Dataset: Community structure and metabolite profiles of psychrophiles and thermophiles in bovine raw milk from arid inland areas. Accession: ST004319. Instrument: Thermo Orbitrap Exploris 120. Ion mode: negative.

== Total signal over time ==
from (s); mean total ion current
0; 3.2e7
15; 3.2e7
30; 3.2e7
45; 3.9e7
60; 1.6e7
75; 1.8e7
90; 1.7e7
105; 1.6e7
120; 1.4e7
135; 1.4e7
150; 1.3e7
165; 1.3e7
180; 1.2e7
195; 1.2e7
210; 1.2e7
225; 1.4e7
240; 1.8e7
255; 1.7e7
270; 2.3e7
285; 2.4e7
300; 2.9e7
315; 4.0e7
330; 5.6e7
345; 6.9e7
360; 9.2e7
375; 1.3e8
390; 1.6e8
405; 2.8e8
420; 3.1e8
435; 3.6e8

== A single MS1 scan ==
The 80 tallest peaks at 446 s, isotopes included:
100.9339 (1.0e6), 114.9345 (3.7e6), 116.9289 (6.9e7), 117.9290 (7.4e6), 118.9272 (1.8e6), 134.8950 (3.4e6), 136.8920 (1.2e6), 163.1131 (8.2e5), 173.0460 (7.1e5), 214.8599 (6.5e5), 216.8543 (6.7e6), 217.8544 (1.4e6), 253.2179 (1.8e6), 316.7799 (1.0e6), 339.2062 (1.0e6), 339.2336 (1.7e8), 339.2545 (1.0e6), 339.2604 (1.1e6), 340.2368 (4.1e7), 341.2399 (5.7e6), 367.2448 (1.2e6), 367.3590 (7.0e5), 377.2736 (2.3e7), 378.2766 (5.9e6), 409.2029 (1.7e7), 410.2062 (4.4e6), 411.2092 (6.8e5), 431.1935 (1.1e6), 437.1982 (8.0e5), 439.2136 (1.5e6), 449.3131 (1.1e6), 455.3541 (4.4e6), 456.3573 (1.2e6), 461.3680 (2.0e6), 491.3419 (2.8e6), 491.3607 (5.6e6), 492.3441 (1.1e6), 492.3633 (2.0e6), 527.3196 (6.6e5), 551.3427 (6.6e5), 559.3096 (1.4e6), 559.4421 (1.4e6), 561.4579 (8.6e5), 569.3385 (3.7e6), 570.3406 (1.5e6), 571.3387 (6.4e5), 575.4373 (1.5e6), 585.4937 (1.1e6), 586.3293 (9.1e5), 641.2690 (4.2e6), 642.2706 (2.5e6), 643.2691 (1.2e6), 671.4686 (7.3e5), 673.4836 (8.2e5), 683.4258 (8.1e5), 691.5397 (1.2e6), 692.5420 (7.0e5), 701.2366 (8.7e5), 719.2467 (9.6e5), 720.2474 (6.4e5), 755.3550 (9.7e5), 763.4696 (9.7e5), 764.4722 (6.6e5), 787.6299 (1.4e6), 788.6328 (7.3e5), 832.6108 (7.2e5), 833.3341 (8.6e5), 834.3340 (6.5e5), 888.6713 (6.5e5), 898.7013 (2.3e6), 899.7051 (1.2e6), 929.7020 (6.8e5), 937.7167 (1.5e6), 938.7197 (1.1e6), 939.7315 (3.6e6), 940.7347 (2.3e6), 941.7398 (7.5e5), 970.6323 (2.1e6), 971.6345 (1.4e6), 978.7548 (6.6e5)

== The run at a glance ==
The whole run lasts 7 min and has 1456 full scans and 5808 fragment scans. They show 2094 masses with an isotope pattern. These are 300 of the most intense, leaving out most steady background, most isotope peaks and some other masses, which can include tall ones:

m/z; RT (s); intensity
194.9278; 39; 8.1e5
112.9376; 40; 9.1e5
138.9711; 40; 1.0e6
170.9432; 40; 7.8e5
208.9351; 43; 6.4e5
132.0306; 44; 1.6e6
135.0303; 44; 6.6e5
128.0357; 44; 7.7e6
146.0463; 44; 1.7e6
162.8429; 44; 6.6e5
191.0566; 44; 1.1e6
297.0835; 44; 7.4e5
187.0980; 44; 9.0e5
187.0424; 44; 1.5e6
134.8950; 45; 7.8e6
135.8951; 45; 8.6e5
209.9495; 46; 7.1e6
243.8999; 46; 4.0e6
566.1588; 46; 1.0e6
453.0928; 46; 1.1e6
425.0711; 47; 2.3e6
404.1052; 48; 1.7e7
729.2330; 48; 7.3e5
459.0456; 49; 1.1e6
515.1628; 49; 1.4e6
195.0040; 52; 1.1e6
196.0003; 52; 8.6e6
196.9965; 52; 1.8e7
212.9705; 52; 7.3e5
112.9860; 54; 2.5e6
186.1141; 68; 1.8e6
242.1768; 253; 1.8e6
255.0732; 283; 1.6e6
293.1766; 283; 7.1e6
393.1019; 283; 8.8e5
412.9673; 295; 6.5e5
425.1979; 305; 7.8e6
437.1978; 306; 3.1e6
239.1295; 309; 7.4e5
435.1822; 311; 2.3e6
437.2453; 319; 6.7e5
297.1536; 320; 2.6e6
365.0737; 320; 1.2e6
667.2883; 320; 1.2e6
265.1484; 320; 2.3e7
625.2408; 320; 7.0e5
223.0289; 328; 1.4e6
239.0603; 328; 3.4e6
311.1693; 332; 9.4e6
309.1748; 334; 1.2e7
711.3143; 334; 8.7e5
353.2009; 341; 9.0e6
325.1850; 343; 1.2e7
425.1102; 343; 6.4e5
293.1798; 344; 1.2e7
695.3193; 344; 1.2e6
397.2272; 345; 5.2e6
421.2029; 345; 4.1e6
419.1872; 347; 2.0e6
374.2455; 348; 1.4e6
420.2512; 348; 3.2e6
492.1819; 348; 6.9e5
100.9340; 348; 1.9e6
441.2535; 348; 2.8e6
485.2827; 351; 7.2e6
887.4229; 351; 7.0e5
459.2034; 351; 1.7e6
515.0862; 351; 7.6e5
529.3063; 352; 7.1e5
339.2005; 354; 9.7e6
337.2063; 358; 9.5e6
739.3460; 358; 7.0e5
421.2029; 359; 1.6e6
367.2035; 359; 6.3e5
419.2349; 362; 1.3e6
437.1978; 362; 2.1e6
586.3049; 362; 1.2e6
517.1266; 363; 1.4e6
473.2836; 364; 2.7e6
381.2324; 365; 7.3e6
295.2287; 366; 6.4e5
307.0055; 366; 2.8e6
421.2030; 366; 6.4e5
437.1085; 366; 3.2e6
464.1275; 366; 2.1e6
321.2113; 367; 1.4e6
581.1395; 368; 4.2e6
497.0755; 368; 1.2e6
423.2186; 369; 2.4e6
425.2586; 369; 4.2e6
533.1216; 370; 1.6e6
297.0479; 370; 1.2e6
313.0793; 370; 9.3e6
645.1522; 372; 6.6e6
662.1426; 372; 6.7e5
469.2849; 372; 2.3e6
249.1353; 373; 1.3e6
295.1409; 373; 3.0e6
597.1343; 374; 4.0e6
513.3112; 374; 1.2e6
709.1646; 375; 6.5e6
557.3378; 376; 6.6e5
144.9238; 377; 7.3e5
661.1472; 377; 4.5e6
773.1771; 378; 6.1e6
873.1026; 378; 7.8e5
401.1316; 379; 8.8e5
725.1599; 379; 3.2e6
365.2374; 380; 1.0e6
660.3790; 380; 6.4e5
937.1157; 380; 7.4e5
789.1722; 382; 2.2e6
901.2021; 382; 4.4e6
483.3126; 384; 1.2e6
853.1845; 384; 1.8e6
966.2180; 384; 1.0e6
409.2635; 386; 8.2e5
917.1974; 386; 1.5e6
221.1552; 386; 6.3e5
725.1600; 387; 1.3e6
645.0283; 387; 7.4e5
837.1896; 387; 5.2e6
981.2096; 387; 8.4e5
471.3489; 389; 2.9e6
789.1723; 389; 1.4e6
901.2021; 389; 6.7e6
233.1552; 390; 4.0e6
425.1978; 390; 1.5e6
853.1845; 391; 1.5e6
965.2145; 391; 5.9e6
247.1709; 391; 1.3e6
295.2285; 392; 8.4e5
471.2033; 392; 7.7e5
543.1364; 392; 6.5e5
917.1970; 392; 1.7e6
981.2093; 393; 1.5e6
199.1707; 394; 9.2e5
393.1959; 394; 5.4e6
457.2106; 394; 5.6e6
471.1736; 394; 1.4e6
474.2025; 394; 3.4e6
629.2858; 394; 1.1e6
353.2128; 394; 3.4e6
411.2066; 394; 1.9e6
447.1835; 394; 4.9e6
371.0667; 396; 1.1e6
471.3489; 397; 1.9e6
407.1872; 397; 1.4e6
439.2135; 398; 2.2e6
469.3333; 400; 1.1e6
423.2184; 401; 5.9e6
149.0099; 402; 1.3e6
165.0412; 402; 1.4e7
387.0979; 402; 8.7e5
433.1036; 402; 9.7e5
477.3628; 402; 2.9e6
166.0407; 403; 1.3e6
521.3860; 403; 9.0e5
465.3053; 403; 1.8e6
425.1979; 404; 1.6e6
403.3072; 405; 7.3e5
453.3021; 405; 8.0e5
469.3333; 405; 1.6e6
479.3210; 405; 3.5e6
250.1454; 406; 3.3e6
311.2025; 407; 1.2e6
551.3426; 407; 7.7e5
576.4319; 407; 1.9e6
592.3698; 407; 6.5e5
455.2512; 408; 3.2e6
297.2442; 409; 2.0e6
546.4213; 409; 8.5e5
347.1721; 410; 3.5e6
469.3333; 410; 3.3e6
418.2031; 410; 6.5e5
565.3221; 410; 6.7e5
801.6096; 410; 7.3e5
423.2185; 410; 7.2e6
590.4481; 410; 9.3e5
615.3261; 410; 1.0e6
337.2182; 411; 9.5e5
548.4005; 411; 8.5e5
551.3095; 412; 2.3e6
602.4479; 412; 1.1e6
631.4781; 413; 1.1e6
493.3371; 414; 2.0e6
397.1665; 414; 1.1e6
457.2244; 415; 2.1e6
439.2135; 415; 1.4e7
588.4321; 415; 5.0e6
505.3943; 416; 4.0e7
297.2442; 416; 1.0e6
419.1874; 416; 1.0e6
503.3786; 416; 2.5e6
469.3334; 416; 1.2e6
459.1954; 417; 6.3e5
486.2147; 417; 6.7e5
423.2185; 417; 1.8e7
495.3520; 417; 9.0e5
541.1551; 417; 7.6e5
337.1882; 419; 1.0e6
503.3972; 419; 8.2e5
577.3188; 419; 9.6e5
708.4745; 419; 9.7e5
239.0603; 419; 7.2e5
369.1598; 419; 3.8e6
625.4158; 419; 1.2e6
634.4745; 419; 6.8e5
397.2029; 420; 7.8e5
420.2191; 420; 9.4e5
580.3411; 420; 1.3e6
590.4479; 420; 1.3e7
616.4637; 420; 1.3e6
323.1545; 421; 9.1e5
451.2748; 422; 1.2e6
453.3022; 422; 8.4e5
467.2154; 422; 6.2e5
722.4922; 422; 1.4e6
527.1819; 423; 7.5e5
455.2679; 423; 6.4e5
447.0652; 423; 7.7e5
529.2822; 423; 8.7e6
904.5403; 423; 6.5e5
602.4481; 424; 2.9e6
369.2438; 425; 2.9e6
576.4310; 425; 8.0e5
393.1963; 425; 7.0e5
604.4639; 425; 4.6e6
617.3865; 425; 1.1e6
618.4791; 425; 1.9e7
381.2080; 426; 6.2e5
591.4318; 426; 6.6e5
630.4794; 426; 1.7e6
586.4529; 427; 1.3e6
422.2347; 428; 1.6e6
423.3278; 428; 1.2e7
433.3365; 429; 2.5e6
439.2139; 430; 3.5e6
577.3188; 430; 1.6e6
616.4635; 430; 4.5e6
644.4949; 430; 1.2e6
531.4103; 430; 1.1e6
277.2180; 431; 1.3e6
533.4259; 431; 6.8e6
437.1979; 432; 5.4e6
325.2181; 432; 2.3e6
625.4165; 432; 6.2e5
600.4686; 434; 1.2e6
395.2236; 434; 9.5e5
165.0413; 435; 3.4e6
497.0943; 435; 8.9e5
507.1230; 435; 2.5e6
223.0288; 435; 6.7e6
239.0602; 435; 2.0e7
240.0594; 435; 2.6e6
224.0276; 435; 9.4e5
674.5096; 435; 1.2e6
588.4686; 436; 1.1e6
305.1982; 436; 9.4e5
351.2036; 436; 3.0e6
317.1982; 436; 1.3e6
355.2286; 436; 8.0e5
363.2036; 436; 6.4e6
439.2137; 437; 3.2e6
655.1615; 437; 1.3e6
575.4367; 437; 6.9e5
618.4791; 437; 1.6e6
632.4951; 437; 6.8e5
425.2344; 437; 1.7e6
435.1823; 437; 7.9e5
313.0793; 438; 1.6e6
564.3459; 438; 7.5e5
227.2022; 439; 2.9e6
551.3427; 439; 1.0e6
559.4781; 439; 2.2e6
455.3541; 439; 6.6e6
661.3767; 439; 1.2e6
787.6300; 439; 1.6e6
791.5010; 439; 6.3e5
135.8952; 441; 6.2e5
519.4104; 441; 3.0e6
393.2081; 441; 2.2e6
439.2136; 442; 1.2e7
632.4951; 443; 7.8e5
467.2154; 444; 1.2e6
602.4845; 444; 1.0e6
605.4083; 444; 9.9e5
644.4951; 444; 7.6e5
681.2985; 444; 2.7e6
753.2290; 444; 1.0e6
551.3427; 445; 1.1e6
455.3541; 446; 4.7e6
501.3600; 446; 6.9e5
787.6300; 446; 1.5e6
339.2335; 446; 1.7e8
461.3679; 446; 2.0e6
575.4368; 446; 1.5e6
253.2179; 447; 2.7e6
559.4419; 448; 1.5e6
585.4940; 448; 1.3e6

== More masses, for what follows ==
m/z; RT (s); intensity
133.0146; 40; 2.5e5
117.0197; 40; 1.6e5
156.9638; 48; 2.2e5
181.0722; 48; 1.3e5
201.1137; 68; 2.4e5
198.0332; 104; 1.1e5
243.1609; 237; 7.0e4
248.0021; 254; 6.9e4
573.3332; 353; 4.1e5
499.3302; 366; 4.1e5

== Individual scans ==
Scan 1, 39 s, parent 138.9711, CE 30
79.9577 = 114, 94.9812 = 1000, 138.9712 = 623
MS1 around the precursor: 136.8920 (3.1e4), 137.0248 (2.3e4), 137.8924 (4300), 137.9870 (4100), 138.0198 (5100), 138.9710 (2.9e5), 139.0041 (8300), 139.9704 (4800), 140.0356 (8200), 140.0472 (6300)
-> Likely Sulfoacetic acid, O=C(O)CS(=O)(=O)O (C2H4O5S, [M-H]-).
Structure candidates for C2H4O5S [M-H]-, most likely first:
- 0.79 Sulfoacetic acid, O=C(O)CS(=O)(=O)O
- 0.21 something else
Assigned peaks:
- m/z 138.9712 C2H3O5S- precursor
- m/z 94.9812 CH3O3S- (CO2 lost)

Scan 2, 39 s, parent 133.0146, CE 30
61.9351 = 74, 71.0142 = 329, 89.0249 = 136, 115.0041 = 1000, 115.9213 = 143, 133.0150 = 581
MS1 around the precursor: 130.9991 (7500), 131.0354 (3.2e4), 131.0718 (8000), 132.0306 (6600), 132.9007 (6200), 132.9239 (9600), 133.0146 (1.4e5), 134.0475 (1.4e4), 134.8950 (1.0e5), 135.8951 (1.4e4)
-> Likely Malic acid, O=C(O)CC(O)C(=O)O (C4H6O5, [M-H]-). A better scan would help confirm this.
Structure candidates for C4H6O5 [M-H]-, most likely first:
- 0.77 Malic acid, O=C(O)CC(O)C(=O)O
- 0.03 2,3-dihydroxy-4-oxobutanoic acid, O=CC(O)C(O)C(=O)O
- 0.20 something else
Assigned peaks:
- m/z 133.0150 C4H5O5- precursor
- m/z 115.0041 C4H3O4- (H2O lost)
- m/z 89.0249 C3H5O3- (CO2 lost)
- m/z 71.0142 C3H3O2- (CH2O3 lost)

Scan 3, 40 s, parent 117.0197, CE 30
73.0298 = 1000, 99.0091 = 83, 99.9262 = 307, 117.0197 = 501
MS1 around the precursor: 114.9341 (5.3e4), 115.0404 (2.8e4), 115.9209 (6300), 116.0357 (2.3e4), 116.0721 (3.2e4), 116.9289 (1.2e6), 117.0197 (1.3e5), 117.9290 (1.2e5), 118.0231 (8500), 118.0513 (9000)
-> Likely Succinic acid, O=C(O)CCC(=O)O (C4H6O4, [M-H]-). The spectrum may be mixed.
Structure candidates for C4H6O4 [M-H]-, most likely first:
- 0.75 Succinic acid, O=C(O)CCC(=O)O
- 0.25 something else
Assigned peaks:
- m/z 117.0197 C4H5O4- precursor
- m/z 99.0091 C4H3O3- (H2O lost)
- m/z 73.0298 C3H5O2- (CO2 lost)

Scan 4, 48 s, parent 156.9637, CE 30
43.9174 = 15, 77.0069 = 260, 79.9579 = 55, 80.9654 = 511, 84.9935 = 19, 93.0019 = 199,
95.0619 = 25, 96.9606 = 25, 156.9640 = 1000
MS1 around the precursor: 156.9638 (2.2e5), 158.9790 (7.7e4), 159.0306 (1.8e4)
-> Tentatively 1-hydroxy-2-sulfosulfanylethane, O=S(=O)(O)SCCO (C2H6O4S2, [M-H]-).
Structure candidates for C2H6O4S2 [M-H]-, most likely first:
- 0.67 1-hydroxy-2-sulfosulfanylethane, O=S(=O)(O)SCCO
- 0.06 sulfosulfanyloxyethane, CCOSS(=O)(=O)O
- 0.27 something else
Assigned peaks:
- m/z 156.9640 C2H5O4S2- precursor
- m/z 96.9606 HO4S- (C2H4S lost)
- m/z 93.0019 C2H5O2S- (O2S lost)
- m/z 80.9654 HO3S- (C2H4OS lost)
- m/z 77.0069 C2H5OS- (SO3 lost)

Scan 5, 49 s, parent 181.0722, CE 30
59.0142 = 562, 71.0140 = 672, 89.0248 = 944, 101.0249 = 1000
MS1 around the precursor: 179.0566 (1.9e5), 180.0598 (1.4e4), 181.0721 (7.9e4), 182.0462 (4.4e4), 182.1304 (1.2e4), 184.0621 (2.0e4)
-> [M-H]- of C6H14O6; a weak lead is Mannitol, OCC(O)C(O)C(O)C(O)CO or something close to it.
Structure candidates, most likely first:
- 0.49 Mannitol, OCC(O)C(O)C(O)C(O)CO as [M-H]-
- 0.08 hexane-1,1,2,4,5,6-hexol, OCC(O)C(O)CC(O)C(O)O as [M-H]-
- 0.07 hexane-1,2,3,4,4,5-hexol, CC(O)C(O)(O)C(O)C(O)CO as [M-H]-
- 0.04 Erythritol, OCC(O)C(O)CO as [M+CH3COO]-
- 0.32 something else
Assigned peaks:
- m/z 101.0249 C4H5O3-
- m/z 89.0248 C3H5O3- (C3H8O3 lost)
- m/z 71.0140 C3H3O2-
- m/z 59.0142 C2H3O2-

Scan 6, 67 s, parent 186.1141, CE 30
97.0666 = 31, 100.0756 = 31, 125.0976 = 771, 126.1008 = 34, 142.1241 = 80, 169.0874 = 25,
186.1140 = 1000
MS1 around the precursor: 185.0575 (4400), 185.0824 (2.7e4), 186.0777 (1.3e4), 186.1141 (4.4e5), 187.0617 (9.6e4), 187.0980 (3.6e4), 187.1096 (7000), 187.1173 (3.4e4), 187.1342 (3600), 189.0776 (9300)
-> Tentatively 9-amino-9-oxononanoic acid, NC(=O)CCCCCCCC(=O)O (C9H17NO3, [M-H]-). Likely class: Fatty Acyls.
Structure candidates for C9H17NO3 [M-H]-, most likely first:
- 0.61 9-amino-9-oxononanoic acid, NC(=O)CCCCCCCC(=O)O
- 0.04 8-amino-2-methyl-8-oxooctanoic acid, CC(CCCCCC(N)=O)C(=O)O
- 0.35 something else
Assigned peaks:
- m/z 186.1140 C9H16NO3- precursor
- m/z 142.1241 C8H16NO- (CO2 lost)
- m/z 125.0976 C8H13O- (CH3NO2 lost)
- m/z 97.0666 C6H9O- (C3H7NO2 lost)

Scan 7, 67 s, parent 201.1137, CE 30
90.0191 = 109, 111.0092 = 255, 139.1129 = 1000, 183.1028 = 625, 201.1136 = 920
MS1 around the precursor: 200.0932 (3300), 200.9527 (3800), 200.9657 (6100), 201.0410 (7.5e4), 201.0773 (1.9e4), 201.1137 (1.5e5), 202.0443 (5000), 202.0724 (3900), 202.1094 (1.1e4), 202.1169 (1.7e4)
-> Tentatively Sebacic acid, O=C(O)CCCCCCCCC(=O)O (C10H18O4, [M-H]-).
Structure candidates for C10H18O4 [M-H]-, most likely first:
- 0.51 Sebacic acid, O=C(O)CCCCCCCCC(=O)O
- 0.49 something else
Assigned peaks:
- m/z 201.1136 C10H17O4- precursor
- m/z 183.1028 C10H15O3- (H2O lost)
- m/z 139.1129 C9H15O- (CH2O3 lost)

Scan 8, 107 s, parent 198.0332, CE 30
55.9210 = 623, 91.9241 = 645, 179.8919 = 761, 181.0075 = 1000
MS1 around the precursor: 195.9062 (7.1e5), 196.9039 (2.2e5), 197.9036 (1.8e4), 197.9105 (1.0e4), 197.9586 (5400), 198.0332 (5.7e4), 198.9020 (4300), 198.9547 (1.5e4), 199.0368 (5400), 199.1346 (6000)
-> [M-H]- of C9H10ClNO2; a weak lead is Fenclonine, NC(Cc1ccc(Cl)cc1)C(=O)O or something close to it.

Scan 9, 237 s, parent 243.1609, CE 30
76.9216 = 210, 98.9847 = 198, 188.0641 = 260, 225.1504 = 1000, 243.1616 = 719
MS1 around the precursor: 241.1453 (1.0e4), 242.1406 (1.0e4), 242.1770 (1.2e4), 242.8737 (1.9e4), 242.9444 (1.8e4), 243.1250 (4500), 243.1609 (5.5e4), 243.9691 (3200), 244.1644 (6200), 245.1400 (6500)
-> [M-H]- of C13H24O4; a weak lead is Brassylic acid, O=C(O)CCCCCCCCCCCC(=O)O or something close to it.
Structure candidates for C13H24O4 [M-H]-, most likely first:
- 0.43 Brassylic acid, O=C(O)CCCCCCCCCCCC(=O)O
- 0.57 something else
Assigned peaks:
- m/z 243.1616 C13H23O4- precursor
- m/z 225.1504 C13H21O3- (H2O lost)

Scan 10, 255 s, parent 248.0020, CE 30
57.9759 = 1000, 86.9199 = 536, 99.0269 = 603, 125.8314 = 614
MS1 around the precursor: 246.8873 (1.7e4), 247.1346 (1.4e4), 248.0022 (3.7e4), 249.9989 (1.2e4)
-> Likely Clothianidin, CN=C(NCc1cnc(Cl)s1)N[N+](=O)[O-] (C6H8ClN5O2S, [M-H]-).
Structure candidates for C6H8ClN5O2S [M-H]-, most likely first:
- 0.90 Clothianidin, CN=C(NCc1cnc(Cl)s1)N[N+](=O)[O-]
- 0.10 something else
Assigned peaks:
- m/z 57.9759 CNS-

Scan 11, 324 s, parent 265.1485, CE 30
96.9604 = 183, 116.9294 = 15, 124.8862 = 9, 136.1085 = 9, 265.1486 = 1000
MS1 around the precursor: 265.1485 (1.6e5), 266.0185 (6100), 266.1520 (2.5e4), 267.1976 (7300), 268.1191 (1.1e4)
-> C12H25O4S-; most likely C12H26O4S as [M-H]-. No structure assigned.
Assigned peaks:
- m/z 265.1486 C12H25O4S- precursor
- m/z 96.9604 HO4S-

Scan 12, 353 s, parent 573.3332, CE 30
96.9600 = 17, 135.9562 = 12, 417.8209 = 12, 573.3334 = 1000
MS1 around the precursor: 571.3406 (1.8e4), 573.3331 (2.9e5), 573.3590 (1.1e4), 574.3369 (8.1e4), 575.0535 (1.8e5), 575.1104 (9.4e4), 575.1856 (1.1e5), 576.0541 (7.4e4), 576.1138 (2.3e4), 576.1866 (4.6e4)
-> Likely CCCCCCCCCCCCOCCOCCOCCOCCOCCOCCOCCOS(=O)(=O)O or a close isomer (C26H54O11S, [M-H]-).

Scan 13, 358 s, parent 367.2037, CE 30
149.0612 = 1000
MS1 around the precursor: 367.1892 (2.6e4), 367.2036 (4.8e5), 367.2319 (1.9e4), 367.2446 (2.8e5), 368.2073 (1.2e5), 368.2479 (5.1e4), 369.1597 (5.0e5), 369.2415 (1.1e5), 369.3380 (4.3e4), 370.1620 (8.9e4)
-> Methoxyfenozide, COc1cccc(C(=O)NN(C(=O)c2cc(C)cc(C)c2)C(C)(C)C)c1C; C22H28N2O3, [M-H]-. No standard was run.
Structure candidates for C22H28N2O3 [M-H]-, most likely first:
- 0.91 Methoxyfenozide, COc1cccc(C(=O)NN(C(=O)c2cc(C)cc(C)c2)C(C)(C)C)c1C
- 0.09 something else
Assigned peaks:
- m/z 149.0612 C9H9O2-

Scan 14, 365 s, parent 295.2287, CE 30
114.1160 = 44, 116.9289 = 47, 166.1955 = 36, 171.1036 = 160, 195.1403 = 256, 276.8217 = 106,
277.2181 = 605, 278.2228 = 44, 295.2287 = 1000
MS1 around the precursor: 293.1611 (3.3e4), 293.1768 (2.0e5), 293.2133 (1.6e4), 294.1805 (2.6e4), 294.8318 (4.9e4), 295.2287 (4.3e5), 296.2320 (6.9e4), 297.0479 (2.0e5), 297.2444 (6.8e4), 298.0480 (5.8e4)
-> A weak lead: FA 18:2;O, C18H32O3, [M-H]-.
Assigned peaks:
- m/z 295.2287 C18H31O3- precursor
- m/z 277.2181 C18H29O2- (H2O lost)
- m/z 195.1403 C12H19O2-
- m/z 171.1036 C9H15O3-

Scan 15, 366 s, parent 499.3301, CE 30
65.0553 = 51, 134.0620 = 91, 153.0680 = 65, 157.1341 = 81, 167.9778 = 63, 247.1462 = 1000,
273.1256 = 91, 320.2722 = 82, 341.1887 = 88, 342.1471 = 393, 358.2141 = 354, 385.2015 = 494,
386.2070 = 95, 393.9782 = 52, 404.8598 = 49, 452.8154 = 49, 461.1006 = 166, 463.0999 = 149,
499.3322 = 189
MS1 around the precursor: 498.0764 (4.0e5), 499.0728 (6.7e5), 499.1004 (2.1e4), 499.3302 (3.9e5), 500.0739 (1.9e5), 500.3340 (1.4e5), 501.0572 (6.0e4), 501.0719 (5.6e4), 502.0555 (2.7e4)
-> [M-H]- of C28H44N4O4; a weak lead is Adouetine X, CCC(C)C1N=C(O)C(NC(=O)C(CC(C)C)N(C)C)C(C(C)C)Oc2ccc(cc2)C=CN=C1O or something close to it. Likely class: Carboxylic acids and derivatives. The spectrum may be mixed.
Structure candidates for C28H44N4O4 [M-H]-, most likely first:
- 0.08 Adouetine X, CCC(C)C1N=C(O)C(NC(=O)C(CC(C)C)N(C)C)C(C(C)C)Oc2ccc(cc2)C=CN=C1O
- 0.06 franganine, CC(C)CC1NC(=O)C(NC(=O)C(CC(C)C)N(C)C)C(C(C)C)Oc2ccc(cc2)C=CNC1=O
- 0.86 something else
Assigned peaks:
- m/z 499.3322 C28H43N4O4- precursor
- m/z 385.2015 C21H27N3O4-•
- m/z 358.2141 C20H28N3O3-
- m/z 342.1471 C18H20N3O4-
- m/z 341.1887 C20H25N2O3-
- m/z 320.2722 C19H34N3O-
- m/z 273.1256 C15H17N2O3-
- m/z 247.1462 C14H19N2O2-
- m/z 157.1341 C8H17N2O-
- m/z 153.0680 C7H9N2O2-
- m/z 134.0620 C8H8NO-

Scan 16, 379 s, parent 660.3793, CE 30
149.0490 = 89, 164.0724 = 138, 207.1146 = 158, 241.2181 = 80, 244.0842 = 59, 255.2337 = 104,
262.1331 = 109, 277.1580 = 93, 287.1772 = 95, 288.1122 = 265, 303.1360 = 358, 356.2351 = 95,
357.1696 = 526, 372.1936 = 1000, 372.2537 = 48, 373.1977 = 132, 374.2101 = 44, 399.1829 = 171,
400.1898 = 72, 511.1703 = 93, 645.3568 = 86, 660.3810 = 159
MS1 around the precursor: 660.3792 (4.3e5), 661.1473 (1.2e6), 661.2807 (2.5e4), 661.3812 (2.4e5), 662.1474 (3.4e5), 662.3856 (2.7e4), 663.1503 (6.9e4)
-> [M-H]- of C37H51N5O6; a weak lead is CCC(C)C1NC(=O)C2C(CCN2C(=O)C(CC(C)C)NC(=O)C(Cc2ccccc2)N(C)C)Oc2ccc(c(OC)c2)C=CNC1=O or something close to it. The spectrum may be mixed.
Assigned peaks:
- m/z 660.3810 C37H50N5O6- precursor
- m/z 400.1898 C21H26N3O5-
- m/z 374.2101 C20H28N3O4-
- m/z 372.1936 C20H26N3O4-
- m/z 357.1696 C19H23N3O4-•
- m/z 356.2351 C21H30N3O2-
- m/z 303.1360 C16H19N2O4-
- m/z 287.1772 C17H23N2O2-
- m/z 262.1331 C14H18N2O3-•
- m/z 255.2337 C16H31O2-
- m/z 241.2181 C15H29O2-
- m/z 207.1146 C11H15N2O2-
- m/z 164.0724 C9H10NO2-

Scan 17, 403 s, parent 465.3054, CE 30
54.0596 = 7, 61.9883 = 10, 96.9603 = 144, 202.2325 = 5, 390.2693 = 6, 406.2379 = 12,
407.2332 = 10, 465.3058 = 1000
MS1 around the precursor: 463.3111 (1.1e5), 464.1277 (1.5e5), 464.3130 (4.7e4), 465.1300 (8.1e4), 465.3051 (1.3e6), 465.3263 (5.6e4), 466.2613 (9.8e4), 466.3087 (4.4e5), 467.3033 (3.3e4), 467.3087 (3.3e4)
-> Tentatively cholesterol sulfate, CC(C)CCCC(C)C1CCC2C3CC=C4CC(OS(=O)(=O)O)CCC4(C)C3CCC12C (C27H46O4S, [M-H]-).
Structure candidates for C27H46O4S [M-H]-, most likely first:
- 0.52 cholesterol sulfate, CC(C)CCCC(C)C1CCC2C3CC=C4CC(OS(=O)(=O)O)CCC4(C)C3CCC12C
- 0.08 CC(CCC(C)(C)C)C1CCC2C3CC=C4CC(OS(=O)(=O)O)CCC4(C)C3CCC12C
- 0.06 CC(C)CCCC(C)C1CC2C3CC=C4CC(OS(=O)(=O)O)CCC4(C)C3CCC2(C)C1
- 0.03 5a-cholest-7-en-3b-ol sulfate, CC(C)CCCC(C)C1CCC2C3=CCC4CC(OS(=O)(=O)O)CCC4(C)C3CCC21C
- 0.31 something else
Assigned peaks:
- m/z 465.3058 C27H45O4S- precursor
- m/z 96.9603 HO4S-

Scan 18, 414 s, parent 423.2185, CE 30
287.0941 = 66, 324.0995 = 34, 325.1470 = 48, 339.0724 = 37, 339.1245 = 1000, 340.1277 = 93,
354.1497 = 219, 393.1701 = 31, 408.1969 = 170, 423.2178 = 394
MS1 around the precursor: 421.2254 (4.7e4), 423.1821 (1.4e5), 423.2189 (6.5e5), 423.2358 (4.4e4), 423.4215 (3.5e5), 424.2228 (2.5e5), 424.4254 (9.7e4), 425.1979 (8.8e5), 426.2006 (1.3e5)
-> C26H31O5-; most likely C26H32O5 as [M-H]-. No structure assigned.
Assigned peaks:
- m/z 423.2178 C26H31O5- precursor
- m/z 408.1969 C25H28O5-•
- m/z 354.1497 C21H22O5-•
- m/z 339.1245 C20H19O5- (C6H12 lost)
- m/z 287.0941 C16H15O5-

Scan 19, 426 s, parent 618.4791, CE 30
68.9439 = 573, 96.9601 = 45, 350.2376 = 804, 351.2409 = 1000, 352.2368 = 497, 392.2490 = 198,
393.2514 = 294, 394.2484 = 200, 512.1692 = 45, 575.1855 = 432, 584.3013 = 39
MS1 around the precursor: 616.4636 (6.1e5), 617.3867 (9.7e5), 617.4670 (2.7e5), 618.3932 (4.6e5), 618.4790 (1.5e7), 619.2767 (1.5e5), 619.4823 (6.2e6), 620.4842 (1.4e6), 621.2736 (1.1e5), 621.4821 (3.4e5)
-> C34H68NO6S-; most likely C34H69NO6S as [M-H]-. No structure assigned. Much of the strong signal is not assigned to this ion.

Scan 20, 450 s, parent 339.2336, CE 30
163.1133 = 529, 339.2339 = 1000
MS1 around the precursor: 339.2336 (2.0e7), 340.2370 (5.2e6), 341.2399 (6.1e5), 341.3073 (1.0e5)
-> Likely 2,2`-Methylenebis(6-tert-butyl-p-cresol), Cc1cc(Cc2cc(C)cc(C(C)(C)C)c2O)c(O)c(C(C)(C)C)c1 (C23H32O2, [M-H]-).
Structure candidates for C23H32O2 [M-H]-, most likely first:
- 0.88 2,2`-Methylenebis(6-tert-butyl-p-cresol), Cc1cc(Cc2cc(C)cc(C(C)(C)C)c2O)c(O)c(C(C)(C)C)c1
- 0.12 something else
Assigned peaks:
- m/z 339.2339 C23H31O2- precursor
- m/z 163.1133 C11H15O-

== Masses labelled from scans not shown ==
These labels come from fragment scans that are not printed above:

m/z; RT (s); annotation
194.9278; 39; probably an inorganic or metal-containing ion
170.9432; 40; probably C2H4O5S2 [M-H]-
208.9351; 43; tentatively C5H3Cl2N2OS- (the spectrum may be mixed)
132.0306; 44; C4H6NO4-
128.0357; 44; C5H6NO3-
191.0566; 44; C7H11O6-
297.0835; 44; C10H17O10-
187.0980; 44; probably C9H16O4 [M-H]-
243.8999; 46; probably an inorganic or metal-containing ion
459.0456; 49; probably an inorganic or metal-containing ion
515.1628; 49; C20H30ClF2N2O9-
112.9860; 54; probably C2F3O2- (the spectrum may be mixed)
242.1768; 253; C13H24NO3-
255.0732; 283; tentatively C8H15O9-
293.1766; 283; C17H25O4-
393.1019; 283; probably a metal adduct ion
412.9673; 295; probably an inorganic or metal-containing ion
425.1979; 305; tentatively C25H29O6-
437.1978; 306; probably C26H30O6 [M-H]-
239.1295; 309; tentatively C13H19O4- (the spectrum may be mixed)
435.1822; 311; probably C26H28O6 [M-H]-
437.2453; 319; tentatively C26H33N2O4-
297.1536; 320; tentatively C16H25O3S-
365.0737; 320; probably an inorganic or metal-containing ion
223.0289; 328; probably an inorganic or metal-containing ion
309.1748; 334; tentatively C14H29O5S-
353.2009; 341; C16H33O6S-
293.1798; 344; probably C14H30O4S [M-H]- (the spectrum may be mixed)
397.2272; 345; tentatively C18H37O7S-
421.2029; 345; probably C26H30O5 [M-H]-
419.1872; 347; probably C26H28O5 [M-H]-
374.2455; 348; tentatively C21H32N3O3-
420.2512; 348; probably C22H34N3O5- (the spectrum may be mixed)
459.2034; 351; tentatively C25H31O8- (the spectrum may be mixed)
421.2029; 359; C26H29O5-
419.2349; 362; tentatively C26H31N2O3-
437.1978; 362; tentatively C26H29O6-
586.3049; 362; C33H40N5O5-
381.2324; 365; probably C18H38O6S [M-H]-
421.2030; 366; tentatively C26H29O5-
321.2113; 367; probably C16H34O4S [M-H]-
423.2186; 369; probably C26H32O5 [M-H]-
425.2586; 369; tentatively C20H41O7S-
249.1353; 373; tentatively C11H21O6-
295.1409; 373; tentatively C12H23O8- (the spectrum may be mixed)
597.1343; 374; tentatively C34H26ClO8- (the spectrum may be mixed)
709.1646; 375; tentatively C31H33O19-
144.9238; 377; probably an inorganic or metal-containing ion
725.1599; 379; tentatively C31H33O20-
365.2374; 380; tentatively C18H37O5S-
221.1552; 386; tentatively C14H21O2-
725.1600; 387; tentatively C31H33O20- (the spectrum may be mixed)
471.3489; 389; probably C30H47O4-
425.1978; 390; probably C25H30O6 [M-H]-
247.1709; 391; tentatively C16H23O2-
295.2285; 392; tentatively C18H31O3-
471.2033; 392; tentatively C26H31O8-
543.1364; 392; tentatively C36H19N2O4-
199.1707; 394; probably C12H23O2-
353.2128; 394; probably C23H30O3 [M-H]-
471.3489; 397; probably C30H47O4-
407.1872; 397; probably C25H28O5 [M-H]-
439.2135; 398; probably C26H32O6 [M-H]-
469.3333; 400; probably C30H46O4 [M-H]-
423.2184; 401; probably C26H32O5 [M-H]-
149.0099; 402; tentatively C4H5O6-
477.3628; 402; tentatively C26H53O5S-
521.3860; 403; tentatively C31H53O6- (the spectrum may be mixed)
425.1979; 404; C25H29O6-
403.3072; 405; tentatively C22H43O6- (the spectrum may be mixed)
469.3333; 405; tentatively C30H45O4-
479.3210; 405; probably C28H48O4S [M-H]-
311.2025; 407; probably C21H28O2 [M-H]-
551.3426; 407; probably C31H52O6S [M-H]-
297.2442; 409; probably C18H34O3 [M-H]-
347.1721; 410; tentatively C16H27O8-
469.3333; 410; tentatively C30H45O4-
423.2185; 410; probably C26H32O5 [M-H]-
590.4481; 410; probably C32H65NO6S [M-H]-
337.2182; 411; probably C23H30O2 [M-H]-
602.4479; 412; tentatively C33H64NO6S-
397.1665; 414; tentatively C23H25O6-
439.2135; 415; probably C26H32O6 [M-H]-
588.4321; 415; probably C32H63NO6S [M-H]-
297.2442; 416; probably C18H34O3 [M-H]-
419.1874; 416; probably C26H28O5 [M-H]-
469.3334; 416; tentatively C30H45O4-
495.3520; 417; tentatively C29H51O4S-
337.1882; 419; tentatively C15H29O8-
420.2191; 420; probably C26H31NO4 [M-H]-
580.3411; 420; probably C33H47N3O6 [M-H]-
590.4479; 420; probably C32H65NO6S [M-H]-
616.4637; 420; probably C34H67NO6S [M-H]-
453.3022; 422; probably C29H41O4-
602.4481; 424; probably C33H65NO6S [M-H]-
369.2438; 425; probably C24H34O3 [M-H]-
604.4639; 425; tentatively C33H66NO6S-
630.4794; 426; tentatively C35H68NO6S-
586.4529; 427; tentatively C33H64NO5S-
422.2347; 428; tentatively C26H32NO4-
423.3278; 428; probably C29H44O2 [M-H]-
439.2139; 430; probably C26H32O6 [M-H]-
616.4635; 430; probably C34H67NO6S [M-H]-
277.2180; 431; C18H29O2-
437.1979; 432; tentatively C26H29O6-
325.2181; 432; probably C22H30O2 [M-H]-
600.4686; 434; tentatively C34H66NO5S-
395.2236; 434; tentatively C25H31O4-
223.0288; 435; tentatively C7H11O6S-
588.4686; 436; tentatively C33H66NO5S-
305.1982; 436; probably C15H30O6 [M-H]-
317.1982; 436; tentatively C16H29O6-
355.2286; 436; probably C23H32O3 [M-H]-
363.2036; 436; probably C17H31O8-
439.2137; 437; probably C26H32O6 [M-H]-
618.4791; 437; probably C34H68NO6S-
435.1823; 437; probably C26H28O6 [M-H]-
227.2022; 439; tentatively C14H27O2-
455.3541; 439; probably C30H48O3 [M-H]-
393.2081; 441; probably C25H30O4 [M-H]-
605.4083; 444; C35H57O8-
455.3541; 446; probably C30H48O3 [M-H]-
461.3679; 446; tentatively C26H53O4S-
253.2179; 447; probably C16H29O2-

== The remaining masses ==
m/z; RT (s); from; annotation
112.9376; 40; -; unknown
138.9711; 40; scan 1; likely Sulfoacetic acid, C2H4O5S [M-H]-
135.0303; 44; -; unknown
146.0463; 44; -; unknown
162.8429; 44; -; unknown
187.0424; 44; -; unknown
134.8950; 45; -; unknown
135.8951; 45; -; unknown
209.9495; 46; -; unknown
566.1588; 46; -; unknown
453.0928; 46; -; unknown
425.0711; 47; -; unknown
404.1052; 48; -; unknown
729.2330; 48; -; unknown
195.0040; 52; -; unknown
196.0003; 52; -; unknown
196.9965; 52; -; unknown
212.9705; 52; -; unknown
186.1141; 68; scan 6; tentatively 9-amino-9-oxononanoic acid, C9H17NO3 [M-H]-
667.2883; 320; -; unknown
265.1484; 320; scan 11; probably C12H26O4S [M-H]-
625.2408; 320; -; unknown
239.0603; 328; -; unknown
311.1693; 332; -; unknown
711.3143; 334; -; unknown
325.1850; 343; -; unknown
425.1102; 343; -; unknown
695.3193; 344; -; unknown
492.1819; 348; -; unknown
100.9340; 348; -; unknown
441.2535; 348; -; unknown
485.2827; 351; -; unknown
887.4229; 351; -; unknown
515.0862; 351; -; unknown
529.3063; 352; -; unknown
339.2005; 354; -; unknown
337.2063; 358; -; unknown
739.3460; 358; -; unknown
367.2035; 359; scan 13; Methoxyfenozide, C22H28N2O3 [M-H]-
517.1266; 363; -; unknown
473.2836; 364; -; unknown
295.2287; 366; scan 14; tentatively FA 18:2;O, C18H32O3 [M-H]-
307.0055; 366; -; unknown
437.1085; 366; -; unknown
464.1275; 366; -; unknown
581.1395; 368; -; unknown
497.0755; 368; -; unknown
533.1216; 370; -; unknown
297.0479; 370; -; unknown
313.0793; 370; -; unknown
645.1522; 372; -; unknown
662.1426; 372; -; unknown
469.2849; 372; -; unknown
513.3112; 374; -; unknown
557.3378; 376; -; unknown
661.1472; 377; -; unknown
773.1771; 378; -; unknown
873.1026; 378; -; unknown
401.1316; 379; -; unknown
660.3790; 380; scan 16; tentatively CCC(C)C1NC(=O)C2C(CCN2C(=O)C(CC(C)C)NC(=O)C(Cc2ccccc2)N(C)C)Oc2ccc(c(OC)c2)C=CNC1=O or an isomer, C37H51N5O6 [M-H]- (the spectrum may be mixed)
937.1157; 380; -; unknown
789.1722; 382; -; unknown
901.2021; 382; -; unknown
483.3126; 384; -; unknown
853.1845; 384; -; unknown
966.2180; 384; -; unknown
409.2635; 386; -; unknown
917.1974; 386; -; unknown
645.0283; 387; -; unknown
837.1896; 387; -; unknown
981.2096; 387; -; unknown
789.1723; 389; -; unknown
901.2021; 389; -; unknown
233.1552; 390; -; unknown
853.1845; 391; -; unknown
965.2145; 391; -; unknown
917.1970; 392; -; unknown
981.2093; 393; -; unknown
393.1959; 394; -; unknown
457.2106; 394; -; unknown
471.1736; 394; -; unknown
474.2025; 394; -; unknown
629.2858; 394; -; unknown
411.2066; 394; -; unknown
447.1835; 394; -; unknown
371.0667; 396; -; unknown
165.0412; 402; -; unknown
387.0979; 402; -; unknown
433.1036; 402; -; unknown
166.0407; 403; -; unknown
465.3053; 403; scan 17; tentatively cholesterol sulfate, C27H46O4S [M-H]-
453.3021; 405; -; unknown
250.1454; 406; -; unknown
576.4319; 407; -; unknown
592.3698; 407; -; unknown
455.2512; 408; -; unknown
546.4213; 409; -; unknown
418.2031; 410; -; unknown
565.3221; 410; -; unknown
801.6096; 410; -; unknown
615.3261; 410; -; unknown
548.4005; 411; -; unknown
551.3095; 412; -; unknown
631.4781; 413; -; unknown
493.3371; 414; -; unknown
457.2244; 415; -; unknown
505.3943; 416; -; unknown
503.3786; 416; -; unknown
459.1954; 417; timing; probably [M+Cl]- of the molecule that gives 423.2185 (C26H32O5)
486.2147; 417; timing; probably [M+NO3]- of the molecule that gives 423.2185 (C26H32O5)
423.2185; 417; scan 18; probably C26H32O5 [M-H]-
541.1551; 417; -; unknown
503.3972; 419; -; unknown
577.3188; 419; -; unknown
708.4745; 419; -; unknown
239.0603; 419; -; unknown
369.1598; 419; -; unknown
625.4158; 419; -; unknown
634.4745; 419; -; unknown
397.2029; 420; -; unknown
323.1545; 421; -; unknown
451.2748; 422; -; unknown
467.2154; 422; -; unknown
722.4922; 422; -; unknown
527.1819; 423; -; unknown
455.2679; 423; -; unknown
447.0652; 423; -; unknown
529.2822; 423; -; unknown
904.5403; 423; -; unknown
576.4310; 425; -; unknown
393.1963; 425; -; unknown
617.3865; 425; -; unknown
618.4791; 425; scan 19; probably C34H69NO6S [M-H]- (the spectrum may be mixed)
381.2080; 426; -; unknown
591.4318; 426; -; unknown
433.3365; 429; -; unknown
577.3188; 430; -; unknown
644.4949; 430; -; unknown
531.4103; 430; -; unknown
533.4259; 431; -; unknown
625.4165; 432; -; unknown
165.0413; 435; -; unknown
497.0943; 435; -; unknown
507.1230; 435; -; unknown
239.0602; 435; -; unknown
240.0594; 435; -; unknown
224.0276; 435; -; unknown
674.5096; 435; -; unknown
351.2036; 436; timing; probably [M+HCOO]- of the molecule that gives 305.1982 (C15H30O6)
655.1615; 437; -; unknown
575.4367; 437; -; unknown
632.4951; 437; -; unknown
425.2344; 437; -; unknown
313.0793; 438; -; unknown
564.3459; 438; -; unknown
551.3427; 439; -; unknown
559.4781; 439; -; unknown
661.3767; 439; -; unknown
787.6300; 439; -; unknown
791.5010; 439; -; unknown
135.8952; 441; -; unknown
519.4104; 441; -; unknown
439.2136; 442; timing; probably [M+HCOO]- of the molecule that gives 393.2081 (C25H30O4)
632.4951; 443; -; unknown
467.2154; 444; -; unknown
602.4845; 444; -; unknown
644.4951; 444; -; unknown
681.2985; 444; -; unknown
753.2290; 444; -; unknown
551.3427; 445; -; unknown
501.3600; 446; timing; probably [M+HCOO]- of the molecule that gives 455.3541 (C30H48O3)
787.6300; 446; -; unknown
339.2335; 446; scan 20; likely 2,2`-Methylenebis(6-tert-butyl-p-cresol), C23H32O2 [M-H]-, usually a lab contaminant
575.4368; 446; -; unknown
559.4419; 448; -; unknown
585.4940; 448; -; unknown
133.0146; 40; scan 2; likely Malic acid, C4H6O5 [M-H]-
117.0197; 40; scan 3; likely Succinic acid, C4H6O4 [M-H]- (the spectrum may be mixed)
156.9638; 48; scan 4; tentatively 1-hydroxy-2-sulfosulfanylethane, C2H6O4S2 [M-H]-
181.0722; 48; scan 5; tentatively Mannitol or an isomer, C6H14O6 [M-H]-
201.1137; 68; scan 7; tentatively Sebacic acid, C10H18O4 [M-H]-
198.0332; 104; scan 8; tentatively Fenclonine or an isomer, C9H10ClNO2 [M-H]-, often an added standard
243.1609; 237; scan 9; tentatively Brassylic acid or an isomer, C13H24O4 [M-H]-, usually a lab contaminant
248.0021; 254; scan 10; likely Clothianidin, C6H8ClN5O2S [M-H]-
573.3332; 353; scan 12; likely CCCCCCCCCCCCOCCOCCOCCOCCOCCOCCOCCOS(=O)(=O)O or an isomer, C26H54O11S [M-H]-, usually a lab contaminant
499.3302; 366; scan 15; tentatively Adouetine X or an isomer, C28H44N4O4 [M-H]- (the spectrum may be mixed)

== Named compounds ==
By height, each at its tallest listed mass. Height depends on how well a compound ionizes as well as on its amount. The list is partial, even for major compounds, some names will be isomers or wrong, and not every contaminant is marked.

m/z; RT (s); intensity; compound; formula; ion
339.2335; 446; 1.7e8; likely 2,2`-Methylenebis(6-tert-butyl-p-cresol), usually a lab contaminant; C23H32O2; [M-H]-
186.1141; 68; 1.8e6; tentatively 9-amino-9-oxononanoic acid; C9H17NO3; [M-H]-
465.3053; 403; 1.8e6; tentatively cholesterol sulfate; C27H46O4S; [M-H]-
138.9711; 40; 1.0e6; likely Sulfoacetic acid; C2H4O5S; [M-H]-
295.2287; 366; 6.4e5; tentatively FA 18:2;O; C18H32O3; [M-H]-
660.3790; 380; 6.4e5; tentatively CCC(C)C1NC(=O)C2C(CCN2C(=O)C(CC(C)C)NC(=O)C(Cc2ccccc2)N(C)C)Oc2ccc(c(OC)c2)C=CNC1=O or an isomer (the spectrum may be mixed); C37H51N5O6; [M-H]-
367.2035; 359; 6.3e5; Methoxyfenozide; C22H28N2O3; [M-H]-
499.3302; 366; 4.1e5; tentatively Adouetine X or an isomer (the spectrum may be mixed); C28H44N4O4; [M-H]-
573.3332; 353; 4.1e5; likely CCCCCCCCCCCCOCCOCCOCCOCCOCCOCCOCCOS(=O)(=O)O or an isomer, usually a lab contaminant; C26H54O11S; [M-H]-
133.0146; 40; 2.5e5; likely Malic acid; C4H6O5; [M-H]-
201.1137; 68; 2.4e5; tentatively Sebacic acid; C10H18O4; [M-H]-
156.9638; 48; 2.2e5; tentatively 1-hydroxy-2-sulfosulfanylethane; C2H6O4S2; [M-H]-
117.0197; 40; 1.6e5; likely Succinic acid (the spectrum may be mixed); C4H6O4; [M-H]-
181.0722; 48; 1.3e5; tentatively Mannitol or an isomer; C6H14O6; [M-H]-
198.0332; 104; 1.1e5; tentatively Fenclonine or an isomer, often an added standard; C9H10ClNO2; [M-H]-
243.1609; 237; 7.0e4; tentatively Brassylic acid or an isomer, usually a lab contaminant; C13H24O4; [M-H]-
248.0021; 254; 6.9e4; likely Clothianidin; C6H8ClN5O2S; [M-H]-